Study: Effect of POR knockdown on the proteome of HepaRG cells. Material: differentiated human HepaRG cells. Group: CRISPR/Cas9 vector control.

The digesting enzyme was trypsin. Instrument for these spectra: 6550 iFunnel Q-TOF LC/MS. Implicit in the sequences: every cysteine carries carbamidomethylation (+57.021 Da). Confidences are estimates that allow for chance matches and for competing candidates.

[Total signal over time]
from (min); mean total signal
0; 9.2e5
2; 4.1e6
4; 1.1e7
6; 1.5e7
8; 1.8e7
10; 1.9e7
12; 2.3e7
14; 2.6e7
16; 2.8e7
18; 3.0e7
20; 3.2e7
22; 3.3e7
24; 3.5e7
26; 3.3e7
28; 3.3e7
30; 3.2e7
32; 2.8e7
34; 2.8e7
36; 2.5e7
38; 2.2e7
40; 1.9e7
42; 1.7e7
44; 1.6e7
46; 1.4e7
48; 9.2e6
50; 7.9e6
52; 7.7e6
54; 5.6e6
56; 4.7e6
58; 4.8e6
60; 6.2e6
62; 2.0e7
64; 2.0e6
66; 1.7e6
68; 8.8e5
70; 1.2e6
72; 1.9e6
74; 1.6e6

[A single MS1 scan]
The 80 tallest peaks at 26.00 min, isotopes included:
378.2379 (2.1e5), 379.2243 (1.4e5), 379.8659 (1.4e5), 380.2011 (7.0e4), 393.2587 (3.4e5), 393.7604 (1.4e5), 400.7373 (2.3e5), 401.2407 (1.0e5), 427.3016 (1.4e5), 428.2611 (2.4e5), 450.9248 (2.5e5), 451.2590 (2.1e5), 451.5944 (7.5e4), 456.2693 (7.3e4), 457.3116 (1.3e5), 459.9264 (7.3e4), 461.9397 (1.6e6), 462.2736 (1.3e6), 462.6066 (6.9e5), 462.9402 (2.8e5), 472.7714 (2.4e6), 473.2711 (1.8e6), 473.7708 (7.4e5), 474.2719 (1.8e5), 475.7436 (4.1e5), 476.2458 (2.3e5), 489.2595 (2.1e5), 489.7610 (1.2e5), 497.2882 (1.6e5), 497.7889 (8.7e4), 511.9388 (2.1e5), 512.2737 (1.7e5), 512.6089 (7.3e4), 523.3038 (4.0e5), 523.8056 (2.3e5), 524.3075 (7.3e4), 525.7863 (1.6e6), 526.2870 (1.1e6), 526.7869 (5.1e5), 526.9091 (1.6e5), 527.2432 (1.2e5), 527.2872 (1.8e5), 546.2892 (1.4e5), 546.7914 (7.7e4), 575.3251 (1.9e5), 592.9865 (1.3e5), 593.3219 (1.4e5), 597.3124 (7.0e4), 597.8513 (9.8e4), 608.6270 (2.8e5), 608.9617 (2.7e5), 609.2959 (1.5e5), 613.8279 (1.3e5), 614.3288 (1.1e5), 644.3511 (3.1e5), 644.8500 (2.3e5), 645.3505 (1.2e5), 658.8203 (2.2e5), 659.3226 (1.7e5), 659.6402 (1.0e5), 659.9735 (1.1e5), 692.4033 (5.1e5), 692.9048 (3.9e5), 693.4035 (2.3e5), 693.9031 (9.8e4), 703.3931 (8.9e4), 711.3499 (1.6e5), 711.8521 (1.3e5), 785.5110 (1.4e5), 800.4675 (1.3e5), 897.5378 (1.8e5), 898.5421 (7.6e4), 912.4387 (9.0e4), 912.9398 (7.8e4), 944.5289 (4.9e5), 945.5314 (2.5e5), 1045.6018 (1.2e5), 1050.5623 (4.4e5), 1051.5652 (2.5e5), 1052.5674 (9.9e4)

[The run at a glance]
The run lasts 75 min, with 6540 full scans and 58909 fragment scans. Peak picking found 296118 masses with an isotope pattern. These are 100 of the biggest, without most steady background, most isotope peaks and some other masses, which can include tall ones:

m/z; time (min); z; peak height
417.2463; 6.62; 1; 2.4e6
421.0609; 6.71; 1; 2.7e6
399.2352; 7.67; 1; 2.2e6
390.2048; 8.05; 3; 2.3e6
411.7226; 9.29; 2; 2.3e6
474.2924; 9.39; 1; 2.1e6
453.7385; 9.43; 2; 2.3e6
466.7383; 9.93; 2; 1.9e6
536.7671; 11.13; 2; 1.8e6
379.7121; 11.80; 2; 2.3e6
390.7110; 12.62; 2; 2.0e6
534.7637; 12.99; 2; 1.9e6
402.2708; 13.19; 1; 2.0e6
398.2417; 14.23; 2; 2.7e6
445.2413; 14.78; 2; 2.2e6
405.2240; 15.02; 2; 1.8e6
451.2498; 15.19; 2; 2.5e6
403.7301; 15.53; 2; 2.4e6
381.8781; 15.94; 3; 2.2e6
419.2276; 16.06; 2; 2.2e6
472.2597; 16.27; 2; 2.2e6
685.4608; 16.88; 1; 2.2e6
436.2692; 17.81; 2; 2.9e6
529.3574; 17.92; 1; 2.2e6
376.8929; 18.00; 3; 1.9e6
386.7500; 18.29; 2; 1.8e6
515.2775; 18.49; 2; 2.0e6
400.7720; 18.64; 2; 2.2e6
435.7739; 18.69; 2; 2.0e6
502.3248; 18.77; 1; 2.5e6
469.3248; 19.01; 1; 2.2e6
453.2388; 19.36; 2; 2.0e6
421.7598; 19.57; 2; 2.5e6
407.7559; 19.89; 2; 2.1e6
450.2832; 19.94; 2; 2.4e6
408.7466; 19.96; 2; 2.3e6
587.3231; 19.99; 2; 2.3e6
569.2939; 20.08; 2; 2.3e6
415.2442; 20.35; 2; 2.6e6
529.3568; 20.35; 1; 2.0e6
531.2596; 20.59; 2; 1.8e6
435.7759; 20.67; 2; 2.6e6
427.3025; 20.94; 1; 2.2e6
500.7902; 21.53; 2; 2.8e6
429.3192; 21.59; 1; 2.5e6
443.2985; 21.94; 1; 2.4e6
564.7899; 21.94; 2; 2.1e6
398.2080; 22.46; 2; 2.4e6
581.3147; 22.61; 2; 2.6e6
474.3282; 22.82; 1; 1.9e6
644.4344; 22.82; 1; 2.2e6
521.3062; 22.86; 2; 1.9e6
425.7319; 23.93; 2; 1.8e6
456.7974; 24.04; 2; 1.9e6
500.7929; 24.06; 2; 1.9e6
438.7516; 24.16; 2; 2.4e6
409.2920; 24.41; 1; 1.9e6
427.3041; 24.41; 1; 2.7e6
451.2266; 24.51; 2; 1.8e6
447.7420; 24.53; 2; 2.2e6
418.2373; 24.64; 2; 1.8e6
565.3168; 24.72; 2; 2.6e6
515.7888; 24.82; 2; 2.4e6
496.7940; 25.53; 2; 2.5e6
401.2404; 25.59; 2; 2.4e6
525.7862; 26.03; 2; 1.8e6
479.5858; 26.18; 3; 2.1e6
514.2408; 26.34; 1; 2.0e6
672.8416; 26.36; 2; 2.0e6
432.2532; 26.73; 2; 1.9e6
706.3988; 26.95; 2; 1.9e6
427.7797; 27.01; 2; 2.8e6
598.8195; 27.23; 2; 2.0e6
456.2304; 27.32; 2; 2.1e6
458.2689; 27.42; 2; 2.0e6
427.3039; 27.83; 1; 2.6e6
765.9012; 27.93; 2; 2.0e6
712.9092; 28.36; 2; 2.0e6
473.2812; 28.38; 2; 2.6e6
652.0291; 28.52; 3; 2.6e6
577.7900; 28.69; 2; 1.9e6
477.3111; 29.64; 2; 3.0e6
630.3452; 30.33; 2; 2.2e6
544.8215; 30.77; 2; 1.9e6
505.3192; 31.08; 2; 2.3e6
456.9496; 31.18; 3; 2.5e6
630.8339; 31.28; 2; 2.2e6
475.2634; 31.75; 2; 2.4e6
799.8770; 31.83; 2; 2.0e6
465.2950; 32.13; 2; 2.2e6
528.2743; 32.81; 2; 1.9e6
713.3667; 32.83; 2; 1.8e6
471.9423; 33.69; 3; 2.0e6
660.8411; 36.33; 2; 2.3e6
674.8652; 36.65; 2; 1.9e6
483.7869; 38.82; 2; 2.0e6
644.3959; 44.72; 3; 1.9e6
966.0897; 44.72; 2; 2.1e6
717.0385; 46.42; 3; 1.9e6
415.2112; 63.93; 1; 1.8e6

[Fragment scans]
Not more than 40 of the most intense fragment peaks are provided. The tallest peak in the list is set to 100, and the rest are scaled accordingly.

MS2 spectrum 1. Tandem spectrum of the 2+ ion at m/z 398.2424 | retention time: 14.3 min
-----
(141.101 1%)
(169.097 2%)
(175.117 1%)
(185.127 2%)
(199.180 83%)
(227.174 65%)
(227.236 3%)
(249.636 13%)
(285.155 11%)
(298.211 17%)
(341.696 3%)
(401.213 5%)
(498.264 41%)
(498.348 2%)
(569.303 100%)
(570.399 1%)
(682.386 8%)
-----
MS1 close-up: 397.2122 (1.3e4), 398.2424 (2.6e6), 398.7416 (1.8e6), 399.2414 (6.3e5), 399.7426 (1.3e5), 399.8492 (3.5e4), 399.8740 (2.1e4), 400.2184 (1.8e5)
Sequence: IIAPPER
ID confidence: probable, 90%
Other possibilities: none
Annotation:
175.117,y1
401.213,y3
498.264,y4
249.636,y4++
569.303,y5
285.155,y5++
682.386,y6
341.696,y6++
227.174,b2
298.211,b3
199.180,a2
141.101,internal AP-CO
169.097,internal AP
185.127,internal IA

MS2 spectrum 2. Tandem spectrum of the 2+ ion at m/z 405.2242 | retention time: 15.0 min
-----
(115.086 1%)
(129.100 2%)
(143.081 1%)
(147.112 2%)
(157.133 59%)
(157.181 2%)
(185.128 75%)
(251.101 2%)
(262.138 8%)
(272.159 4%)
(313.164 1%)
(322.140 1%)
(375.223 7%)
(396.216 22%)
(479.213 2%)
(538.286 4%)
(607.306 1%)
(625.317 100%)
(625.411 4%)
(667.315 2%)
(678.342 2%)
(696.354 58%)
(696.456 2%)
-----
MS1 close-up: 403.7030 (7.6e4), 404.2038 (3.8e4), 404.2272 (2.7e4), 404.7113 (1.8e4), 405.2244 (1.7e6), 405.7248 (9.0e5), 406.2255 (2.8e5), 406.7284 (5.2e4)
Sequence: LASYLDK
ID confidence: confident, 99%
Other possibilities: none
Annotation:
147.112,y1
262.138,y2
375.223,y3
538.286,y4
625.317,y5
313.164,y5++
696.354,y6
185.128,b2
272.159,b3
129.100,y1-H2O
607.306,y5-H2O
678.342,y6-H2O
157.133,a2
396.216,prec-H2O++
251.101,internal SY
322.140,internal ASY
479.213,internal SYLD

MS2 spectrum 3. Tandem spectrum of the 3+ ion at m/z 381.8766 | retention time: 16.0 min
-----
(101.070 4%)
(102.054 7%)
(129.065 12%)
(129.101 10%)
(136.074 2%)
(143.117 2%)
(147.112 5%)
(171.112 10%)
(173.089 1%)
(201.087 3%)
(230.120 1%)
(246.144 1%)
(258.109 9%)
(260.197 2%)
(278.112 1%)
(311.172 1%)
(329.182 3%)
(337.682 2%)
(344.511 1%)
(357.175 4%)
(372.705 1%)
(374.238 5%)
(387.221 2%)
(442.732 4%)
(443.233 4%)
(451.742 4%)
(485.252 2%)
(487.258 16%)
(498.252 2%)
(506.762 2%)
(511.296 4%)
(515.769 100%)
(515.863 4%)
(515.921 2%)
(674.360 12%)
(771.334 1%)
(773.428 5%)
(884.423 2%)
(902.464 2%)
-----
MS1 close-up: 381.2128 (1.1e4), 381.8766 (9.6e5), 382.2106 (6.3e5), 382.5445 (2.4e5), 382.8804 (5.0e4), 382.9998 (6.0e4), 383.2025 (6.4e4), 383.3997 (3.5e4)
Sequence: IGAEVYHNLK
ID confidence: confident, 99%
Other possibilities: none
Annotation:
147.112,y1
260.197,y2
374.238,y3
511.296,y4
674.360,y5
337.682,y5++
773.428,y6
387.221,y6++
902.464,y7
451.742,y7++
487.258,y8++
515.769,y9++
171.112,b2
884.423,b8
129.101,y1-H2O
442.732,y7-H2O++
506.762,y9-H2O++
143.117,a2
101.070,internal GA-CO
129.065,internal GA
201.087,internal AE
258.109,internal GAE
357.175,internal GAEV
102.054,imm(E)
136.074,imm(Y)
443.233,y7-H2O++ iso1

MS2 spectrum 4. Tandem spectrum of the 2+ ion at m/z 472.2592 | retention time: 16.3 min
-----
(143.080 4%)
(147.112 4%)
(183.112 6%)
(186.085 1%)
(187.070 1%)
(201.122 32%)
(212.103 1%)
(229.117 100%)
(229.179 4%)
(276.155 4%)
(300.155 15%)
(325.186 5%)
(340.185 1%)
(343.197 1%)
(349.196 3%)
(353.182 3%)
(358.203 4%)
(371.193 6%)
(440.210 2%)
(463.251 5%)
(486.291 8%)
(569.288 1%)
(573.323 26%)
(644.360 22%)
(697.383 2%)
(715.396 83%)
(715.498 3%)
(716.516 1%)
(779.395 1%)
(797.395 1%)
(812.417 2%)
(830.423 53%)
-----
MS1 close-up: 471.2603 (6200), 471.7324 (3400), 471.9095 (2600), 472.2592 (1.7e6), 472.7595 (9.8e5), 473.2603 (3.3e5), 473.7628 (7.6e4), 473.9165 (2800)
Sequence: IDAASPLEK
ID confidence: confident, 99%
Other possibilities: none
Annotation:
147.112,y1
276.155,y2
486.291,y4
573.323,y5
644.360,y6
715.396,y7
358.203,y7++
830.423,y8
229.117,b2
300.155,b3
371.193,b4
797.395,b8
697.383,y7-H2O
349.196,y7-H2O++
812.417,y8-H2O
353.182,b4-H2O
440.210,b5-H2O
779.395,b8-H2O
201.122,a2
343.197,a4
463.251,prec-H2O++
143.080,internal AA
187.070,internal DA
340.185,internal PLE

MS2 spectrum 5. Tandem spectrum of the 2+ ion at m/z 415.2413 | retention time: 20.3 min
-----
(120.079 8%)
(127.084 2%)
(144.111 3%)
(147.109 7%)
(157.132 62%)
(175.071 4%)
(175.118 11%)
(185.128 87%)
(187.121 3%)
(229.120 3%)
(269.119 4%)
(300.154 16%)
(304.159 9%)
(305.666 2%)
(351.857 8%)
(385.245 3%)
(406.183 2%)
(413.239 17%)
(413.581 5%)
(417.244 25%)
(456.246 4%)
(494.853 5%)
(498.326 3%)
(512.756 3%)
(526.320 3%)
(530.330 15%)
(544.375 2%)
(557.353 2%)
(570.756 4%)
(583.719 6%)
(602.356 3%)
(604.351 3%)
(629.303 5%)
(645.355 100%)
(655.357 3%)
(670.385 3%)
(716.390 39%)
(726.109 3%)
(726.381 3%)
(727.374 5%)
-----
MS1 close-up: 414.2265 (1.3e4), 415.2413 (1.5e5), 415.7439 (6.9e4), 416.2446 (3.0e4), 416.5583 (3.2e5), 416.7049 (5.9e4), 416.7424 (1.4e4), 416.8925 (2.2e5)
Sequence: LADLIER
ID confidence: confident, 99%
Other possibilities: none
Annotation:
175.118,y1
304.159,y2
417.244,y3
530.330,y4
645.355,y5
716.390,y6
185.128,b2
300.154,b3
413.239,b4
526.320,b5
655.357,b6
157.132,a2
385.245,a4
498.326,a5

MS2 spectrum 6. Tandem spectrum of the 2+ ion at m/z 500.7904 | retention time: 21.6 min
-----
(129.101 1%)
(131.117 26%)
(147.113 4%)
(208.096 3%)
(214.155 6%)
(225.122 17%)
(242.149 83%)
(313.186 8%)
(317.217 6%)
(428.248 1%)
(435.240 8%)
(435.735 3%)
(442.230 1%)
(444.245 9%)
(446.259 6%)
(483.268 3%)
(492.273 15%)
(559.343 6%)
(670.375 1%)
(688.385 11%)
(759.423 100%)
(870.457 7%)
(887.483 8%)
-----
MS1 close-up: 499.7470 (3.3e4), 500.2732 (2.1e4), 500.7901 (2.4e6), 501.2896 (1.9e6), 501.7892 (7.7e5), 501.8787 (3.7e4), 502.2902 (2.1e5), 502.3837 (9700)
Sequence: LQAEIEGLK
ID confidence: probable, 90%
Other possibilities: none
Annotation:
147.113,y1
317.217,y3
446.259,y4
559.343,y5
688.385,y6
759.423,y7
887.483,y8
444.245,y8++
242.149,b2
313.186,b3
442.230,b4
129.101,y1-H2O
428.248,y4-H2O
670.375,y6-H2O
870.457,y8-NH3
435.240,y8-H2O++
435.735,y8-NH3++
225.122,b2-NH3
214.155,a2
492.273,prec-NH3++

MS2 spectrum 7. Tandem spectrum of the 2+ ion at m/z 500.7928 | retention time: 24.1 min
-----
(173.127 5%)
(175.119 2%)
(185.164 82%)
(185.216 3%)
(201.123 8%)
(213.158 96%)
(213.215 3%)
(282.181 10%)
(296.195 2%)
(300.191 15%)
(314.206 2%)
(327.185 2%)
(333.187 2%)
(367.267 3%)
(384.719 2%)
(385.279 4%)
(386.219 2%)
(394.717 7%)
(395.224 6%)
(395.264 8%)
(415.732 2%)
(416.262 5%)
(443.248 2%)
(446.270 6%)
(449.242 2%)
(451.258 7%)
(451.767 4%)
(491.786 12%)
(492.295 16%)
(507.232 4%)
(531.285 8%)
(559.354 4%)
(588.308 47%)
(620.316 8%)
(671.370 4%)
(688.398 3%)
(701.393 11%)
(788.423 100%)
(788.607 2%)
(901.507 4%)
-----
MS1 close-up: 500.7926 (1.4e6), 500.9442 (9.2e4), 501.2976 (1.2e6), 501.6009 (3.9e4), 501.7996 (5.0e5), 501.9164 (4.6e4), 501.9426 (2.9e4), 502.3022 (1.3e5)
Sequence: VLSIGDGIAR
ID confidence: confident, 99%
Other possibilities: none
Annotation:
175.119,y1
416.262,y4
531.285,y5
588.308,y6
701.393,y7
788.423,y8
394.717,y8++
901.507,y9
451.258,y9++
213.158,b2
300.191,b3
282.181,b3-H2O
395.264,b4-H2O
185.164,a2
491.786,prec-H2O++
173.127,internal LS-CO
201.123,internal LS
296.195,internal LSI-H2O
314.206,internal LSI

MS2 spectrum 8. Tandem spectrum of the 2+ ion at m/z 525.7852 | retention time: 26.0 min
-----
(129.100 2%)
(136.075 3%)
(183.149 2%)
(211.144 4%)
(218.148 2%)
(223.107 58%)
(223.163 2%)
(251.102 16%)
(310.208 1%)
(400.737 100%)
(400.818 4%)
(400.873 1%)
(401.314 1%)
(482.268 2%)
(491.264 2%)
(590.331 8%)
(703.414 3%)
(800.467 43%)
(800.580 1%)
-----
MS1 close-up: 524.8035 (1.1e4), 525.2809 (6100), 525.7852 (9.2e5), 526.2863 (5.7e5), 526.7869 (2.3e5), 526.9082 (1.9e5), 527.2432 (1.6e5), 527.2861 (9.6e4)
Sequence: SYPLVCIAK
ID confidence: confident, 99%
Other possibilities: none
Annotation:
218.148,y2
491.264,y4
590.331,y5
703.414,y6
800.467,y7
400.737,y7++
482.268,y8++
251.102,b2
223.107,a2
183.149,internal PL-CO
211.144,internal PL
136.075,imm(Y)

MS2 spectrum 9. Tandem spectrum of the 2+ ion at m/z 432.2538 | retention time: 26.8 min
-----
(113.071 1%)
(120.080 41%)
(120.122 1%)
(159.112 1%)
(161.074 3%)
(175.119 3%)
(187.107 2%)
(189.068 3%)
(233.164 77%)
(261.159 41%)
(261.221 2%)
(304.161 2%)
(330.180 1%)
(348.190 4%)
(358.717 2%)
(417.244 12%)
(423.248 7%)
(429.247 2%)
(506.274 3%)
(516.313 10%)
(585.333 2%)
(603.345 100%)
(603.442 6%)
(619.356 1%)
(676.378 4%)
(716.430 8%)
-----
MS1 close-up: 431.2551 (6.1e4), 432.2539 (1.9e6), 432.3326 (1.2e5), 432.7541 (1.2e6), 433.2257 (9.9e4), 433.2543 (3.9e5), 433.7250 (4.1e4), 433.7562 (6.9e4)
Sequence: FLSVLER
ID confidence: confident, 99%
Other possibilities: none
Annotation:
175.119,y1
304.161,y2
417.244,y3
516.313,y4
603.345,y5
716.430,y6
358.717,y6++
261.159,b2
348.190,b3
585.333,y5-H2O
330.180,b3-H2O
429.247,b4-H2O
233.164,a2
423.248,prec-H2O++
159.112,internal SV-CO
187.107,internal SV
120.080,imm(F)

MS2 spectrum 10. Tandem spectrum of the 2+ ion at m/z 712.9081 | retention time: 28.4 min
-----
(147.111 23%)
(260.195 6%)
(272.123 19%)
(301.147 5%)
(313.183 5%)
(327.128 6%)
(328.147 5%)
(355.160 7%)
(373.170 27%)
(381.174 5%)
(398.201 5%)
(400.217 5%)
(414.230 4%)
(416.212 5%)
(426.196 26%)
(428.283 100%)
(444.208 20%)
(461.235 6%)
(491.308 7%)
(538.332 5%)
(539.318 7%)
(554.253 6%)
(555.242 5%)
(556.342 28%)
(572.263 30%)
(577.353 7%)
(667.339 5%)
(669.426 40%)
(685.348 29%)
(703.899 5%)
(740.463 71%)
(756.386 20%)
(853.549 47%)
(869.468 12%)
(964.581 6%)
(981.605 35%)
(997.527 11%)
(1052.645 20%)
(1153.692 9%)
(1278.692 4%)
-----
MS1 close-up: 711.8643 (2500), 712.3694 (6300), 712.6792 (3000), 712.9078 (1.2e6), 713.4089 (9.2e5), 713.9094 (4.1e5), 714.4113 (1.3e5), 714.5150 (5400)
Sequence: GDVTAQIALQPALK
ID confidence: confident, 99%
Other possibilities: none
Annotation:
147.111,y1
260.195,y2
428.283,y4
556.342,y5
669.426,y6
740.463,y7
853.549,y8
981.605,y9
491.308,y9++
1052.645,y10
1153.692,y11
577.353,y11++
272.123,b3
373.170,b4
444.208,b5
572.263,b6
685.348,b7
756.386,b8
869.468,b9
997.527,b10
1278.692,b13
539.318,y5-NH3
964.581,y9-NH3
355.160,b4-H2O
426.196,b5-H2O
554.253,b6-H2O
555.242,b6-NH3
667.339,b7-H2O
416.212,a5
703.899,prec-H2O++
301.147,internal TAQ
313.183,internal AQI
400.217,internal VTAQ
414.230,internal TAQI

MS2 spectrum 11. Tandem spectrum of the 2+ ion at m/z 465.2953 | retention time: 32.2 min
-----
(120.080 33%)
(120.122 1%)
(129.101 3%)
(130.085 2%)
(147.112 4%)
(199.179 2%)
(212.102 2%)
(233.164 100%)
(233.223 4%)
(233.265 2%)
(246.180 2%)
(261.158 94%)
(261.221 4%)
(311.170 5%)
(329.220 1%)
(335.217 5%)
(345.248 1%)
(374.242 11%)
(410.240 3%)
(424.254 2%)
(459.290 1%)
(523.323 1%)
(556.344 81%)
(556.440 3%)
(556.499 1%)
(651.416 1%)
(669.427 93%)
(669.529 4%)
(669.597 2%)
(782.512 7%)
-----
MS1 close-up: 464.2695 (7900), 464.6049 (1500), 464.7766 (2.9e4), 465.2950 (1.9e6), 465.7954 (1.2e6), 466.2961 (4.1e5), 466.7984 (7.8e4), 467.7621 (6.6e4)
Sequence: FIIPNVVK
ID confidence: confident, 99%
Other possibilities: none
Annotation:
147.112,y1
246.180,y2
345.248,y3
459.290,y4
556.344,y5
669.427,y6
335.217,y6++
782.512,y7
261.158,b2
374.242,b3
129.101,y1-H2O
130.085,y1-NH3
233.164,a2
212.102,internal PN
311.170,internal PNV
410.240,internal PNVV
424.254,internal IPNV
120.080,imm(F)

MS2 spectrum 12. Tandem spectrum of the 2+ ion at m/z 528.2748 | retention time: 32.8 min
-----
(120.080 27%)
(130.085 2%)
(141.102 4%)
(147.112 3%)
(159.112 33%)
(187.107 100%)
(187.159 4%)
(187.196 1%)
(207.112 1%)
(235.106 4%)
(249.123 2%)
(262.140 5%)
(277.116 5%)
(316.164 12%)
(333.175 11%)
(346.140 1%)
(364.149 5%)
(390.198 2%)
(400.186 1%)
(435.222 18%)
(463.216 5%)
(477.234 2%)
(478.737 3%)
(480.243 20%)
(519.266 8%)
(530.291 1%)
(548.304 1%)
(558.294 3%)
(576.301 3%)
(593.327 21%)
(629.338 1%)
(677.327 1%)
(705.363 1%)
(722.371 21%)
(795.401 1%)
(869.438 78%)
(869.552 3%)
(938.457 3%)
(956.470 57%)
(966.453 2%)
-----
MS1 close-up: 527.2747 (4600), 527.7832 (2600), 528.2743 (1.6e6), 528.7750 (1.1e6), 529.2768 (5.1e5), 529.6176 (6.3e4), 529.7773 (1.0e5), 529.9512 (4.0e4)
Sequence: VSFELFADK
ID confidence: confident, 99%
Other possibilities: none
Annotation:
147.112,y1
262.140,y2
333.175,y3
480.243,y4
593.327,y5
722.371,y6
869.438,y7
435.222,y7++
956.470,y8
478.737,y8++
187.107,b2
463.216,b4
576.301,b5
130.085,y1-NH3
938.457,y8-H2O
316.164,b3-H2O
558.294,b5-H2O
705.363,b6-H2O
159.112,a2
548.304,a5
519.266,prec-H2O++
207.112,internal SF-CO
235.106,internal SF
249.123,internal FE-CO
277.116,internal FE
346.140,internal SFE-H2O
364.149,internal SFE
390.198,internal FEL
477.234,internal SFEL
120.080,imm(F)

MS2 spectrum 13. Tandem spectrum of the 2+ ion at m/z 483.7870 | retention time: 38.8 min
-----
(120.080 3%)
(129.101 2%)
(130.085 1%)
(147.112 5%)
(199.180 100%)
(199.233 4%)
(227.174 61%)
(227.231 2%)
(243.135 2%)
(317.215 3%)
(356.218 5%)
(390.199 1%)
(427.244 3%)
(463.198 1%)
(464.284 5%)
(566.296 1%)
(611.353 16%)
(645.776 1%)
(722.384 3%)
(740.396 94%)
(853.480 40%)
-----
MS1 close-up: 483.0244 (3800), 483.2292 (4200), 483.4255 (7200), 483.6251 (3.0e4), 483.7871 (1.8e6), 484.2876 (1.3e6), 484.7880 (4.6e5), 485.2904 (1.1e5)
Sequence: ILEFFGLK
ID confidence: confident, 99%
Other possibilities: none
Annotation:
147.112,y1
317.215,y3
464.284,y4
611.353,y5
740.396,y6
853.480,y7
427.244,y7++
227.174,b2
356.218,b3
129.101,y1-H2O
130.085,y1-NH3
722.384,y6-H2O
199.180,a2
243.135,internal LE
390.199,internal LEF
120.080,imm(F)

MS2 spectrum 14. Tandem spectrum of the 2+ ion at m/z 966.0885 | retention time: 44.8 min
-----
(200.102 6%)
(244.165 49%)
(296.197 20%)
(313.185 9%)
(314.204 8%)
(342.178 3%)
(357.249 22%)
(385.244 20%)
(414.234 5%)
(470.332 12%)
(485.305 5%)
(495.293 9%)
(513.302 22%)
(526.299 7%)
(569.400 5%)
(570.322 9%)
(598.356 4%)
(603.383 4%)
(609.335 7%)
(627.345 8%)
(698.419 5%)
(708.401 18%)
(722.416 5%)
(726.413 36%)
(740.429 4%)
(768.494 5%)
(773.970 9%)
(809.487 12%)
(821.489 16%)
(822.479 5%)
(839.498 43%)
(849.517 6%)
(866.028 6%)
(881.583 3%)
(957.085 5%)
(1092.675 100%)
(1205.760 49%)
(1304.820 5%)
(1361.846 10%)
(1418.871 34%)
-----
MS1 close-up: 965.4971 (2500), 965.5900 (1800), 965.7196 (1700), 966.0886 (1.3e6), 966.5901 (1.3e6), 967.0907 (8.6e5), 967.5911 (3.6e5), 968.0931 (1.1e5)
Sequence: VTIAQGGVLPNIQAVLLPK
ID confidence: confident, 99%
Other possibilities: none
Annotation:
244.165,y2
357.249,y3
470.332,y4
569.400,y5
768.494,y7
881.583,y8
1092.675,y10
1205.760,y11
603.383,y11++
1304.820,y12
1361.846,y13
1418.871,y14
773.970,y15++
809.487,y16++
866.028,y17++
314.204,b3
385.244,b4
513.302,b5
570.322,b6
627.345,b7
726.413,b8
839.498,b9
296.197,b3-H2O
495.293,b5-H2O
609.335,b7-H2O
708.401,b8-H2O
821.489,b9-H2O
485.305,a5
698.419,a8
957.085,prec-H2O++
200.102,internal AQ
313.185,internal IAQ
342.178,internal QGGV
414.234,internal TIAQ

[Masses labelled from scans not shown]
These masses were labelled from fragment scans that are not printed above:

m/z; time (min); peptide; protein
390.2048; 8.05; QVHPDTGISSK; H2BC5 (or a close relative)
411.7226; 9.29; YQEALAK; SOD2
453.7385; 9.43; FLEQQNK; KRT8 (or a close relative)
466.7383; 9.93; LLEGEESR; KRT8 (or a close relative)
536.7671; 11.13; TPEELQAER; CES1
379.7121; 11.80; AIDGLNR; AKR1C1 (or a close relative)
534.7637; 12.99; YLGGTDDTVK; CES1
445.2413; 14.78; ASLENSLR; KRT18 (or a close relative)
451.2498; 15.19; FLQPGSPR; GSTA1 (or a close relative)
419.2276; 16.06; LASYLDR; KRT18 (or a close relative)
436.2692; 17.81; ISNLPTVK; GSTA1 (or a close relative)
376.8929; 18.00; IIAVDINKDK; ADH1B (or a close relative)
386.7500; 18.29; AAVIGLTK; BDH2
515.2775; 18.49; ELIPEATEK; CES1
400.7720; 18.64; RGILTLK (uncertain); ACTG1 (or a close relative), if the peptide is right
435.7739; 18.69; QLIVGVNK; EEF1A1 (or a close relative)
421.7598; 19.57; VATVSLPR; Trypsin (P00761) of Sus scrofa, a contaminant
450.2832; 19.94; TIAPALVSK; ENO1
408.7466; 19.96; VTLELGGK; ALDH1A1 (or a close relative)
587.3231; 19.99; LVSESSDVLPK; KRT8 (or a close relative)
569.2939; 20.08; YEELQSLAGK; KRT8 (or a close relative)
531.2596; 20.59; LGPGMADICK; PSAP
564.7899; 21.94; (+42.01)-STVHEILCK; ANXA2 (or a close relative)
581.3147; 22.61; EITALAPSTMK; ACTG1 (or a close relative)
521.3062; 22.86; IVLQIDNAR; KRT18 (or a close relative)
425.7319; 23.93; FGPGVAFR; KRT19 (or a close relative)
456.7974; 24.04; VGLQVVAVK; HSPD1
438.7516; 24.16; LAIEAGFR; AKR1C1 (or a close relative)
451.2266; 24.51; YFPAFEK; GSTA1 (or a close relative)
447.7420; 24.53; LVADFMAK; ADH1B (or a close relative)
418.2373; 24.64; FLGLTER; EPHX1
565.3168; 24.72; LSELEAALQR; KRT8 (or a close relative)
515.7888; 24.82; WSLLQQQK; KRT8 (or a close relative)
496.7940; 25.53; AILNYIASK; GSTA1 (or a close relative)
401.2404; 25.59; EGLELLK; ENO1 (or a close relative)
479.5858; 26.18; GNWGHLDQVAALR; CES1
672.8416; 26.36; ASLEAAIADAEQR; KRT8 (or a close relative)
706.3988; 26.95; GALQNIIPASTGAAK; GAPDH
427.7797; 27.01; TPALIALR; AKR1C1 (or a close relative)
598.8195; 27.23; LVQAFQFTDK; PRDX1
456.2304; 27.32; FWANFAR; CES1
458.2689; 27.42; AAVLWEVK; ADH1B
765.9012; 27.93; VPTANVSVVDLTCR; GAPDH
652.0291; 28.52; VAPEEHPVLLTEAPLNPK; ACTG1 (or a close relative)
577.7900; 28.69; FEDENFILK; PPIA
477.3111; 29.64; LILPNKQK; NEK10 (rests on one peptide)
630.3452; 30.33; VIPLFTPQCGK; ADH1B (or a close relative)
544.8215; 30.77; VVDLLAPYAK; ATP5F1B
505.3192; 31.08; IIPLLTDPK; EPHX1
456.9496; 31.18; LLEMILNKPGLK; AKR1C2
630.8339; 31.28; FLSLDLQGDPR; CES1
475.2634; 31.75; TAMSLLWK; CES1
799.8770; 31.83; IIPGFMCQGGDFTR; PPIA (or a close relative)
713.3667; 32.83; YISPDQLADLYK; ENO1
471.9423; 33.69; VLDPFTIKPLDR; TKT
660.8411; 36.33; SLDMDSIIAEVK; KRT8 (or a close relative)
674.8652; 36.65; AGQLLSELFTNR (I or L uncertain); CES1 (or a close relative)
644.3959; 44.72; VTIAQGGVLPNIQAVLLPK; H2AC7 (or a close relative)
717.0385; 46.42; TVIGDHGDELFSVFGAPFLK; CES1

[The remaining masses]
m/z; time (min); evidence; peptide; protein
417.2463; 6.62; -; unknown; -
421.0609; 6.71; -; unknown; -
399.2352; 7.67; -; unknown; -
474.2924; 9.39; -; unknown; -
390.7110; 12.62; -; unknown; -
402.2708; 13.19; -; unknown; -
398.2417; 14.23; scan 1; IIAPPER; ACTG1 (or a close relative)
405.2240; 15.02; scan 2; LASYLDK; KRT19 (or a close relative)
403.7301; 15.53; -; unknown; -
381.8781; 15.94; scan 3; IGAEVYHNLK; ENO1
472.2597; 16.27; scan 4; IDAASPLEK; ADH1B (or a close relative)
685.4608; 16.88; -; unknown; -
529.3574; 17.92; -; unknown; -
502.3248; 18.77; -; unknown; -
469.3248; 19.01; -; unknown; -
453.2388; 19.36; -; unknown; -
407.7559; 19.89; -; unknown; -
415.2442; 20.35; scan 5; LADLIER; ALDH1A1 (or a close relative)
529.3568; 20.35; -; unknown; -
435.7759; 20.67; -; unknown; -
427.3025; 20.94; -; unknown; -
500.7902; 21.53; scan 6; LQAEIEGLK; KRT8 (or a close relative)
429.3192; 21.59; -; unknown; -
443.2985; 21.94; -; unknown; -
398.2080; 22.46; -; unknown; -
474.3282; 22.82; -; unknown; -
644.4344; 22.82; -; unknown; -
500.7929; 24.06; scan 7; VLSIGDGIAR; ATP5F1A
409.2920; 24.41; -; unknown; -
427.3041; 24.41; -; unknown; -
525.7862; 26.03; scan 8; SYPLVCIAK; CES1
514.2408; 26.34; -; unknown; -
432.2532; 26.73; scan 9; FLSVLER; EPHX1
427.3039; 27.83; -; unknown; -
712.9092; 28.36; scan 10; GDVTAQIALQPALK; SOD2
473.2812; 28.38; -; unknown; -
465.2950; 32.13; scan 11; FIIPNVVK; LDHA
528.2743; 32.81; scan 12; VSFELFADK; PPIA
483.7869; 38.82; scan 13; ILEFFGLK; P4HB
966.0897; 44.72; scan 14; VTIAQGGVLPNIQAVLLPK; H2AC7 (or a close relative)
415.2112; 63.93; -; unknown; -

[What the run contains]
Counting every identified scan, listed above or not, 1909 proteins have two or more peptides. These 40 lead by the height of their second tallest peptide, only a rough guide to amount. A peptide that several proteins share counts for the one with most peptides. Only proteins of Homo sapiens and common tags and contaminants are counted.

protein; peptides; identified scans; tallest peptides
Actin, cytoplasmic 2 (ACTG1, P63261); 38; 135; 2.7e6 2.7e6 2.6e6
Histone H2A type 1-D (H2AC7, P20671) (or a close relative); 13; 40; 2.7e6 2.7e6 2.1e6
Keratin, type II cytoskeletal 8 (KRT8, P05787); 49; 162; 2.8e6 2.6e6 2.4e6
Glutathione S-transferase A1 (GSTA1, P08263); 23; 58; 2.9e6 2.5e6 2.5e6
Aldo-keto reductase family 1 member C1 (AKR1C1, Q04828); 44; 157; 2.8e6 2.4e6 2.3e6
Alpha-enolase (ENO1, P06733); 39; 140; 2.4e6 2.4e6 2.2e6
Elongation factor 1-alpha 1 (EEF1A1, P68104) (or a close relative); 32; 112; 2.7e6 2.4e6 2.2e6
Aldehyde dehydrogenase 1A1 (ALDH1A1, P00352); 41; 131; 2.6e6 2.3e6 1.5e6
Histone H2B type 1-D (H2BC5, P58876) (or a close relative); 14; 51; 2.8e6 2.3e6 2.0e6
Liver carboxylesterase 1 (CES1, P23141); 67; 283; 2.4e6 2.2e6 2.1e6
All-trans-retinol dehydrogenase [NAD(+)] ADH1B (ADH1B, P00325); 43; 126; 2.3e6 2.2e6 2.2e6
Keratin, type I cytoskeletal 18 (KRT18, P05783); 37; 115; 2.2e6 2.2e6 1.9e6
Glyceraldehyde-3-phosphate dehydrogenase (GAPDH, P04406); 43; 141; 2.2e6 2.0e6 1.9e6
Superoxide dismutase [Mn], mitochondrial (SOD2, P04179); 27; 87; 2.3e6 2.0e6 1.6e6
Epoxide hydrolase 1 (EPHX1, P07099); 36; 97; 2.3e6 1.9e6 1.8e6
Peptidyl-prolyl cis-trans isomerase A (PPIA, P62937); 22; 95; 2.0e6 1.9e6 1.9e6
ATP synthase F(1) complex subunit beta, mitochondrial (ATP5F1B, P06576); 36; 146; 1.9e6 1.8e6 1.4e6
Tubulin beta-4B chain (TUBB4B, P68371); 31; 140; 1.9e6 1.8e6 1.3e6
Transketolase (TKT, P29401); 47; 126; 2.0e6 1.8e6 1.5e6
60 kDa heat shock protein, mitochondrial (HSPD1, P10809); 38; 122; 1.9e6 1.8e6 1.6e6
Keratin, type I cytoskeletal 19 (KRT19, P08727); 37; 98; 1.8e6 1.8e6 1.7e6
Peroxiredoxin-1 (PRDX1, Q06830); 18; 58; 2.0e6 1.8e6 1.7e6
14-3-3 protein gamma (YWHAG, P61981); 18; 38; 2.2e6 1.8e6 1.3e6
ATP synthase F(1) complex subunit alpha, mitochondrial (ATP5F1A, P25705); 35; 83; 1.9e6 1.7e6 1.6e6
L-lactate dehydrogenase A chain (LDHA, P00338); 33; 82; 2.2e6 1.7e6 1.2e6
Aldo-keto reductase family 1 member B10 (AKR1B10, O60218); 25; 69; 1.7e6 1.6e6 1.4e6
Prosaposin (PSAP, P07602); 23; 59; 1.8e6 1.6e6 8.2e5
Neuroblast differentiation-associated protein AHNAK (AHNAK, Q09666); 218; 339; 1.6e6 1.5e6 9.4e5
Peroxiredoxin-6 (PRDX6, P30041); 23; 66; 1.6e6 1.5e6 1.4e6
Aldo-keto reductase family 1 member C2 (AKR1C2, P52895); 6; 35; 2.5e6 1.5e6 1.0e6
Protein disulfide-isomerase (P4HB, P07237); 42; 114; 2.0e6 1.4e6 1.2e6
Prelamin-A/C (LMNA, P02545); 50; 100; 1.4e6 1.4e6 1.0e6
Isocitrate dehydrogenase [NADP] cytoplasmic (IDH1, O75874); 22; 59; 1.4e6 1.4e6 8.7e5
Long-chain-fatty-acid--CoA ligase 1 (ACSL1, P33121); 44; 112; 1.3e6 1.3e6 9.8e5
Hemoglobin fetal subunit beta (P02081, Bos taurus), a common contaminant; 20; 49; 1.5e6 1.3e6 1.2e6
ADP/ATP translocase 2 (SLC25A5, P05141); 21; 44; 1.6e6 1.3e6 1.2e6
10 kDa heat shock protein, mitochondrial (HSPE1, P61604); 10; 28; 1.5e6 1.3e6 9.8e5
Trypsin (P00761, Sus scrofa), a common contaminant; 5; 19; 2.5e6 1.3e6 9.8e5
Heat shock protein HSP 90-alpha (HSP90AA1, P07900); 44; 110; 1.7e6 1.2e6 9.0e5
Endoplasmic reticulum chaperone BiP (HSPA5, P11021); 39; 101; 1.6e6 1.2e6 9.0e5